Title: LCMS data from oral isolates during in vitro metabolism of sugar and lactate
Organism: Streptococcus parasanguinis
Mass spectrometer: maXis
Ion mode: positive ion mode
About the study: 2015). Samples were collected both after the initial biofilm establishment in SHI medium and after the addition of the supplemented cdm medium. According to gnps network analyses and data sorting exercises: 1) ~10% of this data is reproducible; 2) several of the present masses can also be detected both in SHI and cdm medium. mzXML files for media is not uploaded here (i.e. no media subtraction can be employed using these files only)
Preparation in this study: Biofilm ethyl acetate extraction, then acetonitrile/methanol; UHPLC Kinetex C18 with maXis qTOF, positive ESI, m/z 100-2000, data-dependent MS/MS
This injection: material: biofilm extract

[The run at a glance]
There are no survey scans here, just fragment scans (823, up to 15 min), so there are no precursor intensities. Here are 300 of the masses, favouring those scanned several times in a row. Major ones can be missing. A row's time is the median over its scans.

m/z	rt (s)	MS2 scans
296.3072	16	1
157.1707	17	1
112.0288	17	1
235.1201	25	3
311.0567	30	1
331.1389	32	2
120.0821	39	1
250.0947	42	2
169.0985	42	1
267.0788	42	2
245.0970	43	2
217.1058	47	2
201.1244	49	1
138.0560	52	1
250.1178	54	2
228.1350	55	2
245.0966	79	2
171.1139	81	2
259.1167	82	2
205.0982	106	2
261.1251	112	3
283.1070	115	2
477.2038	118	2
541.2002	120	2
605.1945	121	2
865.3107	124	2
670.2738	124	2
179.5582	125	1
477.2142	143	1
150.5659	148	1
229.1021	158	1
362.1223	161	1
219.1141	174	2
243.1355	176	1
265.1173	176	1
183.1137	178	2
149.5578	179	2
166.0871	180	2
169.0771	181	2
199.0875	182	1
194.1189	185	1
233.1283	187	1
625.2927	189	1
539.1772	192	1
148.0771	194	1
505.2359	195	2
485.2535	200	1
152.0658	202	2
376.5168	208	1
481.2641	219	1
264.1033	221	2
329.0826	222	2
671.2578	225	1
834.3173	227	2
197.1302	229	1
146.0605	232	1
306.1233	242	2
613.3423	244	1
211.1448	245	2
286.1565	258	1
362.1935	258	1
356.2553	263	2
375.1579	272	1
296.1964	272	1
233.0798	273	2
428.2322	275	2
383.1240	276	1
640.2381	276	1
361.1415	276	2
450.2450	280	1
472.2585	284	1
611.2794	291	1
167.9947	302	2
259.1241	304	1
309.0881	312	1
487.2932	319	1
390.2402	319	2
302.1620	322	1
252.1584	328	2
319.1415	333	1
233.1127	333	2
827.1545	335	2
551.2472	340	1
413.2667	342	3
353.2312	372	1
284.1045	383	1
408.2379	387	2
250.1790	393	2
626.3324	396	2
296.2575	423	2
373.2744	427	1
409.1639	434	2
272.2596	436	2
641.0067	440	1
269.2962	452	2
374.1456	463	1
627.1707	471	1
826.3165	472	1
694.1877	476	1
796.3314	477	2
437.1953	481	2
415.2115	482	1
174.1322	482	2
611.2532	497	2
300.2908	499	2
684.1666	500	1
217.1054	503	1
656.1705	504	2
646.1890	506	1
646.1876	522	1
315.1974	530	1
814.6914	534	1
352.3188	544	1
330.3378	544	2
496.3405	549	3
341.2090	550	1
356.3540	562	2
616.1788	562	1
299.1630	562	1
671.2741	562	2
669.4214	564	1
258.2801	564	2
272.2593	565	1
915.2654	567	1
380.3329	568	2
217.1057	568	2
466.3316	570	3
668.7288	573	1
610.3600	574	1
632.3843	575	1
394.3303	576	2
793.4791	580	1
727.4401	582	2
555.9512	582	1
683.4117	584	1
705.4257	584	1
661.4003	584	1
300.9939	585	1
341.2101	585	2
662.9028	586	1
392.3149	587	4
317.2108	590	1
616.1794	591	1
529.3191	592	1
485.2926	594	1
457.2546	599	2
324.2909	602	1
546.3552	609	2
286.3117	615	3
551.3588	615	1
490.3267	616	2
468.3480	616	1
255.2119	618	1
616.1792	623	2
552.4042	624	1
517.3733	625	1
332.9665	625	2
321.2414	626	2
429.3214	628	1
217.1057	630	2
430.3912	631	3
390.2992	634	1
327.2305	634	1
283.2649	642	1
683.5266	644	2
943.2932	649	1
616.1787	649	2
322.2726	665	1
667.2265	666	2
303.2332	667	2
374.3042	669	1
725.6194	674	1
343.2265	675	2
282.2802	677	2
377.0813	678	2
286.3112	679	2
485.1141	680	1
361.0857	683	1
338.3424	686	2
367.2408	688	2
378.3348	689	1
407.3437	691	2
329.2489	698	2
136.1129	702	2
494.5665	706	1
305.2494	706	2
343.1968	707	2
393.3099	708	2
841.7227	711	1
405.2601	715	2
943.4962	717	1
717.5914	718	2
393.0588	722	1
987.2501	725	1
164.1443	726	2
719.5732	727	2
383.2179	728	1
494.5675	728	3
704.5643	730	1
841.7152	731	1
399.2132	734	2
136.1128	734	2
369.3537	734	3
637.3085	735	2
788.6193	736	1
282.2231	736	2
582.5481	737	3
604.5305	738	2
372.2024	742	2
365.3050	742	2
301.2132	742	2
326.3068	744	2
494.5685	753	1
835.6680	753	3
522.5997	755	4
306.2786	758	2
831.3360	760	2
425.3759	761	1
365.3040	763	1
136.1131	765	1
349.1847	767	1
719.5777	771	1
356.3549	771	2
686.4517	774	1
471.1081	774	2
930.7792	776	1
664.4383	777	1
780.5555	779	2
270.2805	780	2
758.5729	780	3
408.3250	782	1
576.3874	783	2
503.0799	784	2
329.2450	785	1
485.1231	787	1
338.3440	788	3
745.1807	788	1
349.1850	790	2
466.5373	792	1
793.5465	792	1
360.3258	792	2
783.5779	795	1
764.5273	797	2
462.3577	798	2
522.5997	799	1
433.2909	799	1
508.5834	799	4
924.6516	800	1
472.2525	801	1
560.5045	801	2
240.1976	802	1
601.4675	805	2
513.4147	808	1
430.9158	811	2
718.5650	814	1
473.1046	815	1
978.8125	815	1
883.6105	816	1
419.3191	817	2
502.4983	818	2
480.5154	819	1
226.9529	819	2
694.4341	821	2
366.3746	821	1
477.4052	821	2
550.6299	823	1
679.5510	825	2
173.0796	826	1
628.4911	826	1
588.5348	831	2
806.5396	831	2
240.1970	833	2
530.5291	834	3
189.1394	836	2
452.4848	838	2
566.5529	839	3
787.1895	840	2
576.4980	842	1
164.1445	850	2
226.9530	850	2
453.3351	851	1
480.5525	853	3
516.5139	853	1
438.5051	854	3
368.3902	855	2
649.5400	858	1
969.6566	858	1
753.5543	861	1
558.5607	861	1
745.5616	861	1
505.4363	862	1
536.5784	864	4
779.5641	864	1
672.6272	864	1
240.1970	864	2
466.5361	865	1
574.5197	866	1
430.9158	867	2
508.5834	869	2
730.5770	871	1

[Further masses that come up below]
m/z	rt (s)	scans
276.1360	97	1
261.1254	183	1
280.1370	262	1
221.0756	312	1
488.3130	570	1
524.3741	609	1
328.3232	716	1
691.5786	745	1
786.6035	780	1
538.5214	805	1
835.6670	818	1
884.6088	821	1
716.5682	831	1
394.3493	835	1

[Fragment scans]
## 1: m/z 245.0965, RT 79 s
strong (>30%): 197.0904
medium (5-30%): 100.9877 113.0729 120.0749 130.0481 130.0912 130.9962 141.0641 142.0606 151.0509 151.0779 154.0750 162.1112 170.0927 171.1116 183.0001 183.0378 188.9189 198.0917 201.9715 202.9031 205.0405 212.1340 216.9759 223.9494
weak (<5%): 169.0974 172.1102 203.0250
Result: Tentatively CSCCC1NC(=O)C2CC(O)CN2C1=O or a related isomer (C10H16N2O3S, [M+H]+). This scan alone may not settle the call. Confidence 0.56.
Peak assignments: 130.0481 = C5H8NO3+; 141.0641 = C6H9N2O2+; 151.0509 = C7H7N2O2+; 151.0779 = C6H15O2S+ loss of C4H2N2O; 171.1116 = C8H15N2O2+ loss of C2H2OS; 197.0904 = C9H13N2O3+ loss of CH4S

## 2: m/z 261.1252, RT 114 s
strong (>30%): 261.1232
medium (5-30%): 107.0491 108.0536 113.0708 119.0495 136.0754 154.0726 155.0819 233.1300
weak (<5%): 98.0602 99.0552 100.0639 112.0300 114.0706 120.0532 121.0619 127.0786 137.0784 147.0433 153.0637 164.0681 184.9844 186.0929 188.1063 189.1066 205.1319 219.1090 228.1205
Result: Formula C14H16N2O3, ion [M+H]+. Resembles cyclo(tyrosyl-prolyl) (O=C1NC(Cc2ccc(O)cc2)C(=O)N2CCCC12) but not peak for peak; possibly an isomer.
Peak assignments: 98.0602 = C5H8NO+; 107.0491 = C7H7O+; 113.0708 = C5H9N2O+; 119.0495 = C8H7O+; 121.0619 = C3H9N2O3+; 136.0754 = C8H10NO+; 147.0433 = C9H7O2+; 153.0637 = C7H9N2O2+; 155.0819 = C7H11N2O2+; 188.1063 = C12H14NO+ loss of C2H3NO2; 233.1300 = C13H17N2O2+ loss of CO; 261.1232 = precursor

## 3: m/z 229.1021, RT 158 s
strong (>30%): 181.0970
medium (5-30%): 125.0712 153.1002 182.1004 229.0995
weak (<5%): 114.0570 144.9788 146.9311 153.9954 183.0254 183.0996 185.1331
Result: Tentatively cyclo(methionylpropyl), CSCCC1NC(=O)C2CCCN2C1=O or a related isomer (C10H16N2O2S, [M+H]+). Confidence 0.56.
Peak assignments: 125.0712 = C6H9N2O+; 153.1002 = C8H13N2O+ loss of C2H4OS; 181.0970 = C9H13N2O2+ loss of CH4S; 229.0995 = precursor

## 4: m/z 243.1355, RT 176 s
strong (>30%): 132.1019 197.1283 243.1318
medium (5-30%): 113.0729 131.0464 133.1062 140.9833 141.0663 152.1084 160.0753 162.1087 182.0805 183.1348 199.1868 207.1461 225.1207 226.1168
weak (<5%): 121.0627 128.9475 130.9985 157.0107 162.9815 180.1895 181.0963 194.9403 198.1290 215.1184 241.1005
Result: Tentatively PyroglutamylIsoleucine, CCC(C)C(NC(=O)C1CCC(=O)N1)C(=O)O or a related isomer (C11H18N2O4, [M+H]+). Confidence 0.58.
Peak assignments: 121.0627 = C8H9O+; 131.0464 = C4H7N2O3+; 132.1019 = C6H14NO2+; 141.0663 = C6H9N2O2+; 152.1084 = C9H14NO+ loss of C2H5NO3; 160.0753 = C10H10NO+; 181.0963 = C9H13N2O2+ loss of C2H6O2; 182.0805 = C9H12NO3+ loss of C2H7NO; 197.1283 = C10H17N2O2+ loss of CH2O2; 225.1207 = C11H17N2O3+ loss of H2O; 243.1318 = precursor

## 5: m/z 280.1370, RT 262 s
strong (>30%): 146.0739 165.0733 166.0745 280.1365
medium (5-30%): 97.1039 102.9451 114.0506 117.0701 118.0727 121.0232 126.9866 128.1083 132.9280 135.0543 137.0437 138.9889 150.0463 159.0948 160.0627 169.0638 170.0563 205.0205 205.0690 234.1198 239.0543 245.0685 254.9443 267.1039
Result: Likely 2-Methyl-4'-(methylthio)-2-morpholinopropiophenone, CSc1ccc(C(=O)C(C)(C)N2CCOCC2)cc1 (C15H21NO2S, [M+H]+).

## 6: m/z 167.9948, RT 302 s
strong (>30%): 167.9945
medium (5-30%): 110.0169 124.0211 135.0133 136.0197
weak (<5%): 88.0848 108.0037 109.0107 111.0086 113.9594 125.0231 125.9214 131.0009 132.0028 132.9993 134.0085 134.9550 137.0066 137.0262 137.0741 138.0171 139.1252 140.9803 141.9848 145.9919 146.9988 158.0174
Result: Likely 2-Mercaptobenzothiazole, Sc1nc2ccccc2s1 (C7H5NS2, [M+H]+). Confidence 0.88.
Peak assignments: 109.0107 = C6H5S+ loss of CHNS; 124.0211 = C6H6NS+ loss of CS; 136.0197 = C7H6NS+ loss of S; 167.9945 = precursor
Candidates for C7H5NS2 [M+H]+, with the chance of each: 2-Mercaptobenzothiazole, Sc1nc2ccccc2s1 (0.88); none of these (0.12)

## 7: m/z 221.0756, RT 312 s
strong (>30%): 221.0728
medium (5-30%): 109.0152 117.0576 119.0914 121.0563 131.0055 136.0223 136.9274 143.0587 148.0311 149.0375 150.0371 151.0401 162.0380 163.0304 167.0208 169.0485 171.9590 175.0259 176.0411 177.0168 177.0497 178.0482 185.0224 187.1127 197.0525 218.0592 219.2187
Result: Tentatively 2-(4-Morpholinyl)benzothiazole, c1ccc2sc(N3CCOCC3)nc2c1 or a related isomer (C11H12N2OS, [M+H]+).

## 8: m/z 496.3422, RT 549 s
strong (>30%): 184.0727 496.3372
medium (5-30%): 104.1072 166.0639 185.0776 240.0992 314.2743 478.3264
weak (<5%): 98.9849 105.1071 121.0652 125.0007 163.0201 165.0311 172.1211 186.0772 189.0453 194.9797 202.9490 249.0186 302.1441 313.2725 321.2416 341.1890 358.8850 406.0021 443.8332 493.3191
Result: Lipid: LPC 16:0 (C24H50NO7P, [M+H]+).
Peak assignments: 98.9849 = H4O4P+; 104.1072 = C5H14NO+; 121.0652 = C8H9O+; 125.0007 = C2H6O4P+; 165.0311 = C5H10O4P+; 184.0727 = C5H15NO4P+; 313.2725 = C19H37O3+; 478.3264 = C24H49NO6P+ loss of H2O; 496.3372 = precursor

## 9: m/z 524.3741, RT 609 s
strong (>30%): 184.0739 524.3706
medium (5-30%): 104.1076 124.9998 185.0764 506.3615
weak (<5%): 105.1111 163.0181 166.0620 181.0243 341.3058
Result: Level 3: LPC 18:0 | C26H54NO7P | [M+H]+.
Peak assignments: 104.1076 = C5H14NO+; 124.9998 = C2H6O4P+; 506.3615 = C26H53NO6P+ loss of H2O; 524.3706 = precursor

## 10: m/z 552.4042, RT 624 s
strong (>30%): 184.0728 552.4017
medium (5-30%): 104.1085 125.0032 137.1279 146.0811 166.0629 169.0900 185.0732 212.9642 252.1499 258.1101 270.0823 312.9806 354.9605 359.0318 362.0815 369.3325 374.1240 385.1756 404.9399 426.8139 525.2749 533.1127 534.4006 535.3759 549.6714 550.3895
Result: A weak lead: LPC 20:0, C28H58NO7P, [M+H]+. Confidence 0.58.
Peak assignments: 104.1085 = C5H14NO+; 146.0811 = C6H12NO3+; 184.0728 = C5H15NO4P+; 369.3325 = C23H45O3+; 535.3759 = C28H56O7P+ loss of NH3; 552.4017 = precursor

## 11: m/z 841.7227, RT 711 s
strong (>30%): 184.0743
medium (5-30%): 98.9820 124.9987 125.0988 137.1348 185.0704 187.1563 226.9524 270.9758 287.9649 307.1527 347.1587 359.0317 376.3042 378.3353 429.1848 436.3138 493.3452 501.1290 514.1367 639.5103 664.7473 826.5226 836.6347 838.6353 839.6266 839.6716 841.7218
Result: [M+H]+ of SM 44:2;O2, C49H97N2O6P (rule-based lipid annotation).
Peak assignments: 378.3353 = C24H44NO2+; 639.5103 = C38H72O5P+; 841.7218 = precursor

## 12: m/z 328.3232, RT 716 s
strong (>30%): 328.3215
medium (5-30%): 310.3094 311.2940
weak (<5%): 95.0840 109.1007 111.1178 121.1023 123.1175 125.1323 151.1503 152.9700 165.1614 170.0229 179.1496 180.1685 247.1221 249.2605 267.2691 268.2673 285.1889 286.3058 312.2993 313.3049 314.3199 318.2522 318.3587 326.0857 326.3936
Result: Tentatively NAE 18:0, CCCCCCCCCCCCCCCCCC(=O)NCCO or a related isomer (C20H41NO2, [M+H]+). Confidence 0.69.
Peak assignments: 109.1007 = C8H13+; 121.1023 = C9H13+; 123.1175 = C9H15+; 125.1323 = C9H17+; 267.2691 = C18H35O+ loss of C2H7NO; 310.3094 = C20H40NO+ loss of H2O; 311.2940 = C20H39O2+ loss of NH3; 328.3215 = precursor
Candidates for C20H41NO2 [M+H]+, with the chance of each: NAE 18:0, CCCCCCCCCCCCCCCCCC(=O)NCCO (0.34); none of these (0.66)

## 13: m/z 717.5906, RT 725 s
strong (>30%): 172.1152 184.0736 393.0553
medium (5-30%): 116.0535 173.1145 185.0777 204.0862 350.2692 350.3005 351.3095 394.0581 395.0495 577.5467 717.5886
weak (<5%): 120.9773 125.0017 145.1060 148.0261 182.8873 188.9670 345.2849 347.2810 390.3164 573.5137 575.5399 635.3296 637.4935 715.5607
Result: SM 35:1;O2, C40H81N2O6P, [M+H]+; sphingomyelin by its class-specific fragments.
Peak assignments: 350.2692 = C21H36NO3+; 717.5886 = precursor

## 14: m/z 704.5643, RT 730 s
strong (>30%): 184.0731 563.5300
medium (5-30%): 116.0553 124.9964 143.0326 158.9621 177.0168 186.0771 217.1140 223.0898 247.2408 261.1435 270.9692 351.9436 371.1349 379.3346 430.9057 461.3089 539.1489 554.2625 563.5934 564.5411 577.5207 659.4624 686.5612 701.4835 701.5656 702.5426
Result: Lipid: PC O-31:1 (C39H78NO7P, [M+H]+). Sum composition; the individual chains are not resolved.
Peak assignments: 143.0326 = C6H7O4+; 247.2408 = C18H31+; 577.5207 = C37H69O4+

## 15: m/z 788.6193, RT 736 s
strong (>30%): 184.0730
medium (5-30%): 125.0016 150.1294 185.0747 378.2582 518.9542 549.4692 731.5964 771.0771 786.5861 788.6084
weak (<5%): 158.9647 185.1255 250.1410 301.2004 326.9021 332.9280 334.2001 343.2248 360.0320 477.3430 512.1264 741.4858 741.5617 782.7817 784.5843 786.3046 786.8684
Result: Fragments are those of a phosphatidylcholine. Mass fits PC 36:1, C44H86NO8P, as [M+H]+.
Peak assignments: 184.0730 = C5H15NO4P+; 731.5964 = C42H84O7P+ loss of C2H3NO; 788.6084 = precursor

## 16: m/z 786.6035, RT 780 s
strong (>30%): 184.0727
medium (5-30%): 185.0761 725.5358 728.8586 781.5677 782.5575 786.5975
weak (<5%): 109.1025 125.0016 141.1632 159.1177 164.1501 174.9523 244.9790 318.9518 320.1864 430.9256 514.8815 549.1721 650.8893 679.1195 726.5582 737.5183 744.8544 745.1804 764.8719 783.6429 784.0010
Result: PC 36:2, C44H84NO8P, [M+H]+; phosphatidylcholine by its class-specific fragments.
Peak assignments: 109.1025 = C8H13+; 141.1632 = C10H21+; 159.1177 = C12H15+; 184.0727 = C5H15NO4P+; 320.1864 = C18H26NO4+; 786.5975 = precursor

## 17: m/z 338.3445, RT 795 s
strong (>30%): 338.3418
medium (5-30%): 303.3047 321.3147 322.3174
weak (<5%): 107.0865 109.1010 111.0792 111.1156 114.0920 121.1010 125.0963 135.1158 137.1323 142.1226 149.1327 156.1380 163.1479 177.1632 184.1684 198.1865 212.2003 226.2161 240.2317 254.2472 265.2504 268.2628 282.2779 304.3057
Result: [M+H]+ of FA 22:1 amide, C22H43NO. Confidence 0.95.
Peak assignments: 107.0865 = C8H11+; 109.1010 = C8H13+; 111.0792 = C7H11O+; 111.1156 = C8H15+; 114.0920 = C6H12NO+; 121.1010 = C9H13+; 125.0963 = C8H13O+; 135.1158 = C10H15+; 137.1323 = C10H17+; 142.1226 = C8H16NO+; 149.1327 = C11H17+; 156.1380 = C9H18NO+; 163.1479 = C12H19+; 177.1632 = C13H21+; 184.1684 = C11H22NO+; 198.1865 = C12H24NO+; 212.2003 = C13H26NO+; 226.2161 = C14H28NO+; 240.2317 = C15H30NO+ loss of C7H14; 254.2472 = C16H32NO+ loss of C6H12; 265.2504 = C18H33O+ loss of C4H11N; 268.2628 = C17H34NO+ loss of C5H10; 282.2779 = C18H36NO+ loss of C4H8; 303.3047 = C22H39+ loss of H2O + NH3; 321.3147 = C22H41O+ loss of NH3; 338.3418 = precursor

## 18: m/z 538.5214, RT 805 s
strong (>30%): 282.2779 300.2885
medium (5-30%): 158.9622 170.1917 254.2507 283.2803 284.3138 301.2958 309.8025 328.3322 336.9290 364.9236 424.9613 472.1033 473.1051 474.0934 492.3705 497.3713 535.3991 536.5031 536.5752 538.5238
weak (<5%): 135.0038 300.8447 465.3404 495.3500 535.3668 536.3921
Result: A weak lead: Cer 34:1;O2, C34H67NO3, [M+H]+. Confidence 0.55.
Peak assignments: 170.1917 = C11H24N+; 282.2779 = C18H36NO+; 300.2885 = C18H38NO2+; 538.5238 = precursor

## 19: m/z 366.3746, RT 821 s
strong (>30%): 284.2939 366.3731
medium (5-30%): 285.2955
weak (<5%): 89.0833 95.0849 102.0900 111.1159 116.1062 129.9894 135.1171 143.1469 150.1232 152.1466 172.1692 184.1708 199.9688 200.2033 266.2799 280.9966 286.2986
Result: Likely N-cyclohexyloctadecanamide, CCCCCCCCCCCCCCCCCC(=O)NC1CCCCC1 or a close isomer (C24H47NO, [M+H]+). Confidence 0.74.
Peak assignments: 284.2939 = C18H38NO+ loss of C6H10; 366.3731 = precursor

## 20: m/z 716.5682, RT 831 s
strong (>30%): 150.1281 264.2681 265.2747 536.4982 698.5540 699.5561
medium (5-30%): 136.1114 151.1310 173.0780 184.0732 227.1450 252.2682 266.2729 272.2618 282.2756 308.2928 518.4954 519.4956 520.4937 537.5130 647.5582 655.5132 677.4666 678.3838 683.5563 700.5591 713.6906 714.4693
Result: Probably HexCer 34:1;O3, C40H77NO9, as [M+H]+. Confidence 0.70.
Peak assignments: 136.1114 = C9H14N+; 150.1281 = C10H16N+; 227.1450 = C16H19O+; 252.2682 = C17H34N+; 264.2681 = C18H34N+; 282.2756 = C18H36NO+; 308.2928 = C20H38NO+; 518.4954 = C34H64NO2+; 519.4956 = C38H63+; 536.4982 = C34H66NO3+; 655.5132 = C38H71O8+ loss of C2H7NO; 698.5540 = C40H76NO8+ loss of H2O

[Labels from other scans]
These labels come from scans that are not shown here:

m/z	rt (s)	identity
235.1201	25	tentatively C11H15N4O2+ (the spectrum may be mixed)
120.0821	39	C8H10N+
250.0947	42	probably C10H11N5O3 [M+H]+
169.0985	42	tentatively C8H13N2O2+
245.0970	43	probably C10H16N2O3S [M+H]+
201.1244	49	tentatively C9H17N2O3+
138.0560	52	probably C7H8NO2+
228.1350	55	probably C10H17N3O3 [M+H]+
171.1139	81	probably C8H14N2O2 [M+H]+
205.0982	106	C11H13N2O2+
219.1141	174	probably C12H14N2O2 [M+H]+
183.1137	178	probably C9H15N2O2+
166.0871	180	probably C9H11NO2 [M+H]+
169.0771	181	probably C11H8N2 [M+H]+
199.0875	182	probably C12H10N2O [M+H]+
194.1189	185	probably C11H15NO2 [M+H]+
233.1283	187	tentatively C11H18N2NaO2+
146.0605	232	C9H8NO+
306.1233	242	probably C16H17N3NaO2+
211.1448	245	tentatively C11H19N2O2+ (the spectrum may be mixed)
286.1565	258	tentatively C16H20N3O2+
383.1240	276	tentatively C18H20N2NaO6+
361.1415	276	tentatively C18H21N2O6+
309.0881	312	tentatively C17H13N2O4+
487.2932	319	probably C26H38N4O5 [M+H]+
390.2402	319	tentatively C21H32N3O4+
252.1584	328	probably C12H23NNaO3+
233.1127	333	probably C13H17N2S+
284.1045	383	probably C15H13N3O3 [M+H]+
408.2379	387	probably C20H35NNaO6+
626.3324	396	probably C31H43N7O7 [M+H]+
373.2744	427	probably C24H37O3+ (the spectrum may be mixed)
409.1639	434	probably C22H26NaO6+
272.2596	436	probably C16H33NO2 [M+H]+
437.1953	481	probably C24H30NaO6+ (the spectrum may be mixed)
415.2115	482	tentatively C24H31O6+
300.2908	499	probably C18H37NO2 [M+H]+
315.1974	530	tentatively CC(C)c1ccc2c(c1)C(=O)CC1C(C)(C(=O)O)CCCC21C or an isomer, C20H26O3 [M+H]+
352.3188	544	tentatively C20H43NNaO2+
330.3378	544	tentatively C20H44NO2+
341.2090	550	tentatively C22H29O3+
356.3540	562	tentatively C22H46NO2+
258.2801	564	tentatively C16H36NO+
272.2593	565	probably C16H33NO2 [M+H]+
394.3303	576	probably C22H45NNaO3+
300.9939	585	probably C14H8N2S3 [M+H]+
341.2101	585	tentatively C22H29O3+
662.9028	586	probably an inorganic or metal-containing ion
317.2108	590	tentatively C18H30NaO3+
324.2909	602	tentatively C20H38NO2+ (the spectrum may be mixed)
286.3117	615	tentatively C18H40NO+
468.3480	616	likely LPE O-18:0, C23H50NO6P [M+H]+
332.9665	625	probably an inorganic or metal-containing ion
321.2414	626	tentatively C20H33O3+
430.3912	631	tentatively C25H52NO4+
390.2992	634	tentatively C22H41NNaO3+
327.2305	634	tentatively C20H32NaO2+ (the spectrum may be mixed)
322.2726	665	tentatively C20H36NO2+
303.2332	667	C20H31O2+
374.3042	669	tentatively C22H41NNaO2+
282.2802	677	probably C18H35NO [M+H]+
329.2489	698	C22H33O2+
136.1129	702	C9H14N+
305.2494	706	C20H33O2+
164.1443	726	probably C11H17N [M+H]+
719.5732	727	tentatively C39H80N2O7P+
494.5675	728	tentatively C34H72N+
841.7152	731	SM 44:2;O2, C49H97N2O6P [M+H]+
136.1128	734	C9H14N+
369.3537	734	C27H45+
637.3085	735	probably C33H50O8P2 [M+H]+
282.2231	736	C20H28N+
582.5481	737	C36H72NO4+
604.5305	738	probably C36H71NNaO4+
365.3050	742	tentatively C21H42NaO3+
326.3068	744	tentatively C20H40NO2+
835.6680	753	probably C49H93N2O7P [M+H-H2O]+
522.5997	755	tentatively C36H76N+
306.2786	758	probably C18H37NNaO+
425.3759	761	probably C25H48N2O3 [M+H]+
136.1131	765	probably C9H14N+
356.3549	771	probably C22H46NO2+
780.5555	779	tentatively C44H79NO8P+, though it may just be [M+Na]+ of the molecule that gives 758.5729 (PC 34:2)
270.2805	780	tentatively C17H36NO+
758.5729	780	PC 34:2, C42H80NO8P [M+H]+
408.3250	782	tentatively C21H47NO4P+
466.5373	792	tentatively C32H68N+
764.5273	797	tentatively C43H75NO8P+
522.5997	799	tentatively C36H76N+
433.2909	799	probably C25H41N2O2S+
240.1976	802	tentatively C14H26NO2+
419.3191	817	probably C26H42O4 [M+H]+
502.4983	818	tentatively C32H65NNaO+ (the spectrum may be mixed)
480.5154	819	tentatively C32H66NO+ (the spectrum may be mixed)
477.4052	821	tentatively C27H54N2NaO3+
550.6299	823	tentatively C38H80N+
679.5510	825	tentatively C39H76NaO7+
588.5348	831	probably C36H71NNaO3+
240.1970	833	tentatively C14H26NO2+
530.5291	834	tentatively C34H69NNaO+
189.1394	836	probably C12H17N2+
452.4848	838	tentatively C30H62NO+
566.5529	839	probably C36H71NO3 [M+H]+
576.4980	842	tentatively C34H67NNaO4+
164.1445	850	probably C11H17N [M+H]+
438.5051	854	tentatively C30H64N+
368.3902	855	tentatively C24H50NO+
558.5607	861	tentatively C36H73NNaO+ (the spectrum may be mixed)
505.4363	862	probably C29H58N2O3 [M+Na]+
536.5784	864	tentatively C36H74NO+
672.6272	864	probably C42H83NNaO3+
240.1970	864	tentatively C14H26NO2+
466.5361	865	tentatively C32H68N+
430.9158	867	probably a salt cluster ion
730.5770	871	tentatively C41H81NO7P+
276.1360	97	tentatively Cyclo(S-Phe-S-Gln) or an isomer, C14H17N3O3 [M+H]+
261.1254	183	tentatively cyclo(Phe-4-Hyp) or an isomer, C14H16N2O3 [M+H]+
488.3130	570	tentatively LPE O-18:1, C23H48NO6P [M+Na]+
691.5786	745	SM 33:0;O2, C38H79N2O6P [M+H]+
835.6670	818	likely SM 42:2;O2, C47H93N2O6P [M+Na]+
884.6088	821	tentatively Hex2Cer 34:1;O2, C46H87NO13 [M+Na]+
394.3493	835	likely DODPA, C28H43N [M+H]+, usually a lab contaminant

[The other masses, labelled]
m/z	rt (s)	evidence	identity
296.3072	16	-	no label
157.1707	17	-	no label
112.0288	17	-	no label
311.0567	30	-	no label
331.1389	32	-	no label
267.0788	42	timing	probably [M+Na]+ of the molecule that gives 245.0970 (C10H16N2O3S)
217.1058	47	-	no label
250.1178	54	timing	probably [M+Na]+ of the molecule that gives 228.1350 (C10H17N3O3)
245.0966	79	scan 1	tentatively CSCCC1NC(=O)C2CC(O)CN2C1=O or an isomer, C10H16N2O3S [M+H]+
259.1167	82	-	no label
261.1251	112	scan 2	tentatively cyclo(tyrosyl-prolyl) or an isomer, C14H16N2O3 [M+H]+
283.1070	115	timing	probably [M+Na]+ of the molecule that gives 261.1251 (tentatively cyclo(tyrosyl-prolyl) or an isomer)
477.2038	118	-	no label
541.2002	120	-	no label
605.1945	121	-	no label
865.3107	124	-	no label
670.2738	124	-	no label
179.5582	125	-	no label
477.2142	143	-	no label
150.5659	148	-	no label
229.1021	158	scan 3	tentatively cyclo(methionylpropyl) or an isomer, C10H16N2O2S [M+H]+
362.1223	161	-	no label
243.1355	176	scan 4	tentatively PyroglutamylIsoleucine or an isomer, C11H18N2O4 [M+H]+
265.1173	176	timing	probably [M+Na]+ of the molecule that gives 243.1355 (tentatively PyroglutamylIsoleucine or an isomer)
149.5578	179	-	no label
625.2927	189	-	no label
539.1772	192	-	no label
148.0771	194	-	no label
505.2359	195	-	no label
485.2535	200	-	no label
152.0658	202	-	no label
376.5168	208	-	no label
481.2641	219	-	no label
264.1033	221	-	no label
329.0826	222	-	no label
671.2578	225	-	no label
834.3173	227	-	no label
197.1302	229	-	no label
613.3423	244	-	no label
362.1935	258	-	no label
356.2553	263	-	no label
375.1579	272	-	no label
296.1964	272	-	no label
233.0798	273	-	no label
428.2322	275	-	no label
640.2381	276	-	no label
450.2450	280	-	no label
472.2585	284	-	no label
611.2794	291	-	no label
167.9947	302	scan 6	likely 2-Mercaptobenzothiazole, C7H5NS2 [M+H]+, usually a lab contaminant
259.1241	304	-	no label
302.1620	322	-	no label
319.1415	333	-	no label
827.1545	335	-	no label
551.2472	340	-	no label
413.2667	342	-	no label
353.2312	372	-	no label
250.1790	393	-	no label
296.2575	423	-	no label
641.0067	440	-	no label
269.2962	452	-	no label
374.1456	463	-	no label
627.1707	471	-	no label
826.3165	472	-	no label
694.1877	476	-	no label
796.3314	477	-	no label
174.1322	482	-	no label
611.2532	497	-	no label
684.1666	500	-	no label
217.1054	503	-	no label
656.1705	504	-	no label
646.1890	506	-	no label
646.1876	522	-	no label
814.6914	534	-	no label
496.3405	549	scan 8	LPC 16:0, C24H50NO7P [M+H]+
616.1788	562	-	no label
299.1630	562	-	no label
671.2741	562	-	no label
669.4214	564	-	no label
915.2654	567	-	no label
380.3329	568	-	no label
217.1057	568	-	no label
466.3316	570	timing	probably [M+H]+ of the molecule that gives 488.3130 (tentatively LPE O-18:1)
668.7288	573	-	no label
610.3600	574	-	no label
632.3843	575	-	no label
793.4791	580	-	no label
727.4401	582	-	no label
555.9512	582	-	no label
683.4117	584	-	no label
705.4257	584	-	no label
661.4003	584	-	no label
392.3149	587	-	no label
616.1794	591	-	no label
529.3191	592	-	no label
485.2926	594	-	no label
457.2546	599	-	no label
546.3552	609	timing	probably [M+Na]+ of the molecule that gives 524.3741 (LPC 18:0)
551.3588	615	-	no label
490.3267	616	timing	probably [M+Na]+ of the molecule that gives 468.3480 (likely LPE O-18:0)
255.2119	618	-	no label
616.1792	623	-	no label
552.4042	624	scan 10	tentatively LPC 20:0, C28H58NO7P [M+H]+
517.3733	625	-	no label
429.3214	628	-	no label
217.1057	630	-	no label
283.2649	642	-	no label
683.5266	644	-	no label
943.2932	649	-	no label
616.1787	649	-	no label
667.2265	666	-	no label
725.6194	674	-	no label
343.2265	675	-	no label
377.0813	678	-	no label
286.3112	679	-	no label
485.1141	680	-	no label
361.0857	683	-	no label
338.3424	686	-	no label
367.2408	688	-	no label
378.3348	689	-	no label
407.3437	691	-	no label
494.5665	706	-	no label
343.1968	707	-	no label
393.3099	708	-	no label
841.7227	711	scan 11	SM 44:2;O2, C49H97N2O6P [M+H]+
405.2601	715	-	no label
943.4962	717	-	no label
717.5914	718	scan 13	SM 35:1;O2, C40H81N2O6P [M+H]+
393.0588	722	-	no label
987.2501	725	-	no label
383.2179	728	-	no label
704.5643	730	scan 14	PC O-31:1, C39H78NO7P [M+H]+
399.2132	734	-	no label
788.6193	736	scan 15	PC 36:1, C44H86NO8P [M+H]+
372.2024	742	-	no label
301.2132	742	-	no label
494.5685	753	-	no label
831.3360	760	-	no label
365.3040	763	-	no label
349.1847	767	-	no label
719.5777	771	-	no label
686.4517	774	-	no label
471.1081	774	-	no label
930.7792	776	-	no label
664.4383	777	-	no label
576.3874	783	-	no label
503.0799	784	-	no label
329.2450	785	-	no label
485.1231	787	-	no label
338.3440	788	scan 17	FA 22:1 amide, C22H43NO [M+H]+, usually a lab contaminant
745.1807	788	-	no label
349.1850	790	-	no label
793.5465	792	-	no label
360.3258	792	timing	probably [M+Na]+ of the molecule that gives 338.3440 (FA 22:1 amide), usually a lab contaminant
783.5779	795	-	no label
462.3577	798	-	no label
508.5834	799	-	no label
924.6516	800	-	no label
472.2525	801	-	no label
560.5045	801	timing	probably [M+Na]+ of the molecule that gives 538.5214 (tentatively Cer 34:1;O2)
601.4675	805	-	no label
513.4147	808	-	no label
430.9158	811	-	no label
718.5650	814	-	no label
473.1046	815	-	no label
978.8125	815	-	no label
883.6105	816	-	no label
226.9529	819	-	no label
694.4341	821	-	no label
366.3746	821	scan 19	likely N-cyclohexyloctadecanamide or an isomer, C24H47NO [M+H]+, usually a lab contaminant
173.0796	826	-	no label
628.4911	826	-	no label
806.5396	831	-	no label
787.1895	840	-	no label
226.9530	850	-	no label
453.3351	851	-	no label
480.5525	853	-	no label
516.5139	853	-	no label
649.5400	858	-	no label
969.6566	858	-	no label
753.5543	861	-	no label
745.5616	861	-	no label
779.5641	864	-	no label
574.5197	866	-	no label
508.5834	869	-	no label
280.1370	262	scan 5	likely 2-Methyl-4'-(methylthio)-2-morpholinopropiophenone, C15H21NO2S [M+H]+, usually a lab contaminant
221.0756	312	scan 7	tentatively 2-(4-Morpholinyl)benzothiazole or an isomer, C11H12N2OS [M+H]+, usually a lab contaminant
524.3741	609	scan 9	LPC 18:0, C26H54NO7P [M+H]+
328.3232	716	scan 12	tentatively NAE 18:0 or an isomer, C20H41NO2 [M+H]+
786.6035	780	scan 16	PC 36:2, C44H84NO8P [M+H]+
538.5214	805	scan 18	tentatively Cer 34:1;O2, C34H67NO3 [M+H]+
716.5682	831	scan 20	likely HexCer 34:1;O3, C40H77NO9 [M+H]+

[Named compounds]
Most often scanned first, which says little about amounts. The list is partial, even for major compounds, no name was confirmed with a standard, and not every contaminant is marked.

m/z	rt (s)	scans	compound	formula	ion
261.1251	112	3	tentatively cyclo(tyrosyl-prolyl) or an isomer	C14H16N2O3	[M+H]+
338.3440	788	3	FA 22:1 amide, usually a lab contaminant	C22H43NO	[M+H]+
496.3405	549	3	LPC 16:0	C24H50NO7P	[M+H]+
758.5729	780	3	PC 34:2	C42H80NO8P	[M+H]+
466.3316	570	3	tentatively LPE O-18:1	C23H48NO6P	probably [M+H]+
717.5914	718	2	SM 35:1;O2	C40H81N2O6P	[M+H]+
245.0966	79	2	tentatively CSCCC1NC(=O)C2CC(O)CN2C1=O or an isomer	C10H16N2O3S	[M+H]+
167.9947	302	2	likely 2-Mercaptobenzothiazole, usually a lab contaminant	C7H5NS2	[M+H]+
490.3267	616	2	likely LPE O-18:0	C23H50NO6P	probably [M+Na]+
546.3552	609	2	LPC 18:0	C26H54NO7P	probably [M+Na]+
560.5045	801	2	tentatively Cer 34:1;O2	C34H67NO3	probably [M+Na]+
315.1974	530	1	tentatively CC(C)c1ccc2c(c1)C(=O)CC1C(C)(C(=O)O)CCCC21C or an isomer	C20H26O3	[M+H]+
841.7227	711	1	SM 44:2;O2	C49H97N2O6P	[M+H]+
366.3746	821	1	likely N-cyclohexyloctadecanamide or an isomer, usually a lab contaminant	C24H47NO	[M+H]+
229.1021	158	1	tentatively cyclo(methionylpropyl) or an isomer	C10H16N2O2S	[M+H]+
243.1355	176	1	tentatively PyroglutamylIsoleucine or an isomer	C11H18N2O4	[M+H]+
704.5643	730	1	PC O-31:1	C39H78NO7P	[M+H]+
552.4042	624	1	tentatively LPC 20:0	C28H58NO7P	[M+H]+
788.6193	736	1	PC 36:1	C44H86NO8P	[M+H]+
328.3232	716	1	tentatively NAE 18:0 or an isomer	C20H41NO2	[M+H]+
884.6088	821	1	tentatively Hex2Cer 34:1;O2	C46H87NO13	[M+Na]+
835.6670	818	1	likely SM 42:2;O2	C47H93N2O6P	[M+Na]+
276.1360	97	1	tentatively Cyclo(S-Phe-S-Gln) or an isomer	C14H17N3O3	[M+H]+
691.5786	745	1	SM 33:0;O2	C38H79N2O6P	[M+H]+
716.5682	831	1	likely HexCer 34:1;O3	C40H77NO9	[M+H]+
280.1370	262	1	likely 2-Methyl-4'-(methylthio)-2-morpholinopropiophenone, usually a lab contaminant	C15H21NO2S	[M+H]+
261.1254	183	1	tentatively cyclo(Phe-4-Hyp) or an isomer	C14H16N2O3	[M+H]+
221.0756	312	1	tentatively 2-(4-Morpholinyl)benzothiazole or an isomer, usually a lab contaminant	C11H12N2OS	[M+H]+
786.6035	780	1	PC 36:2	C44H84NO8P	[M+H]+
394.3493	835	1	likely DODPA, usually a lab contaminant	C28H43N	[M+H]+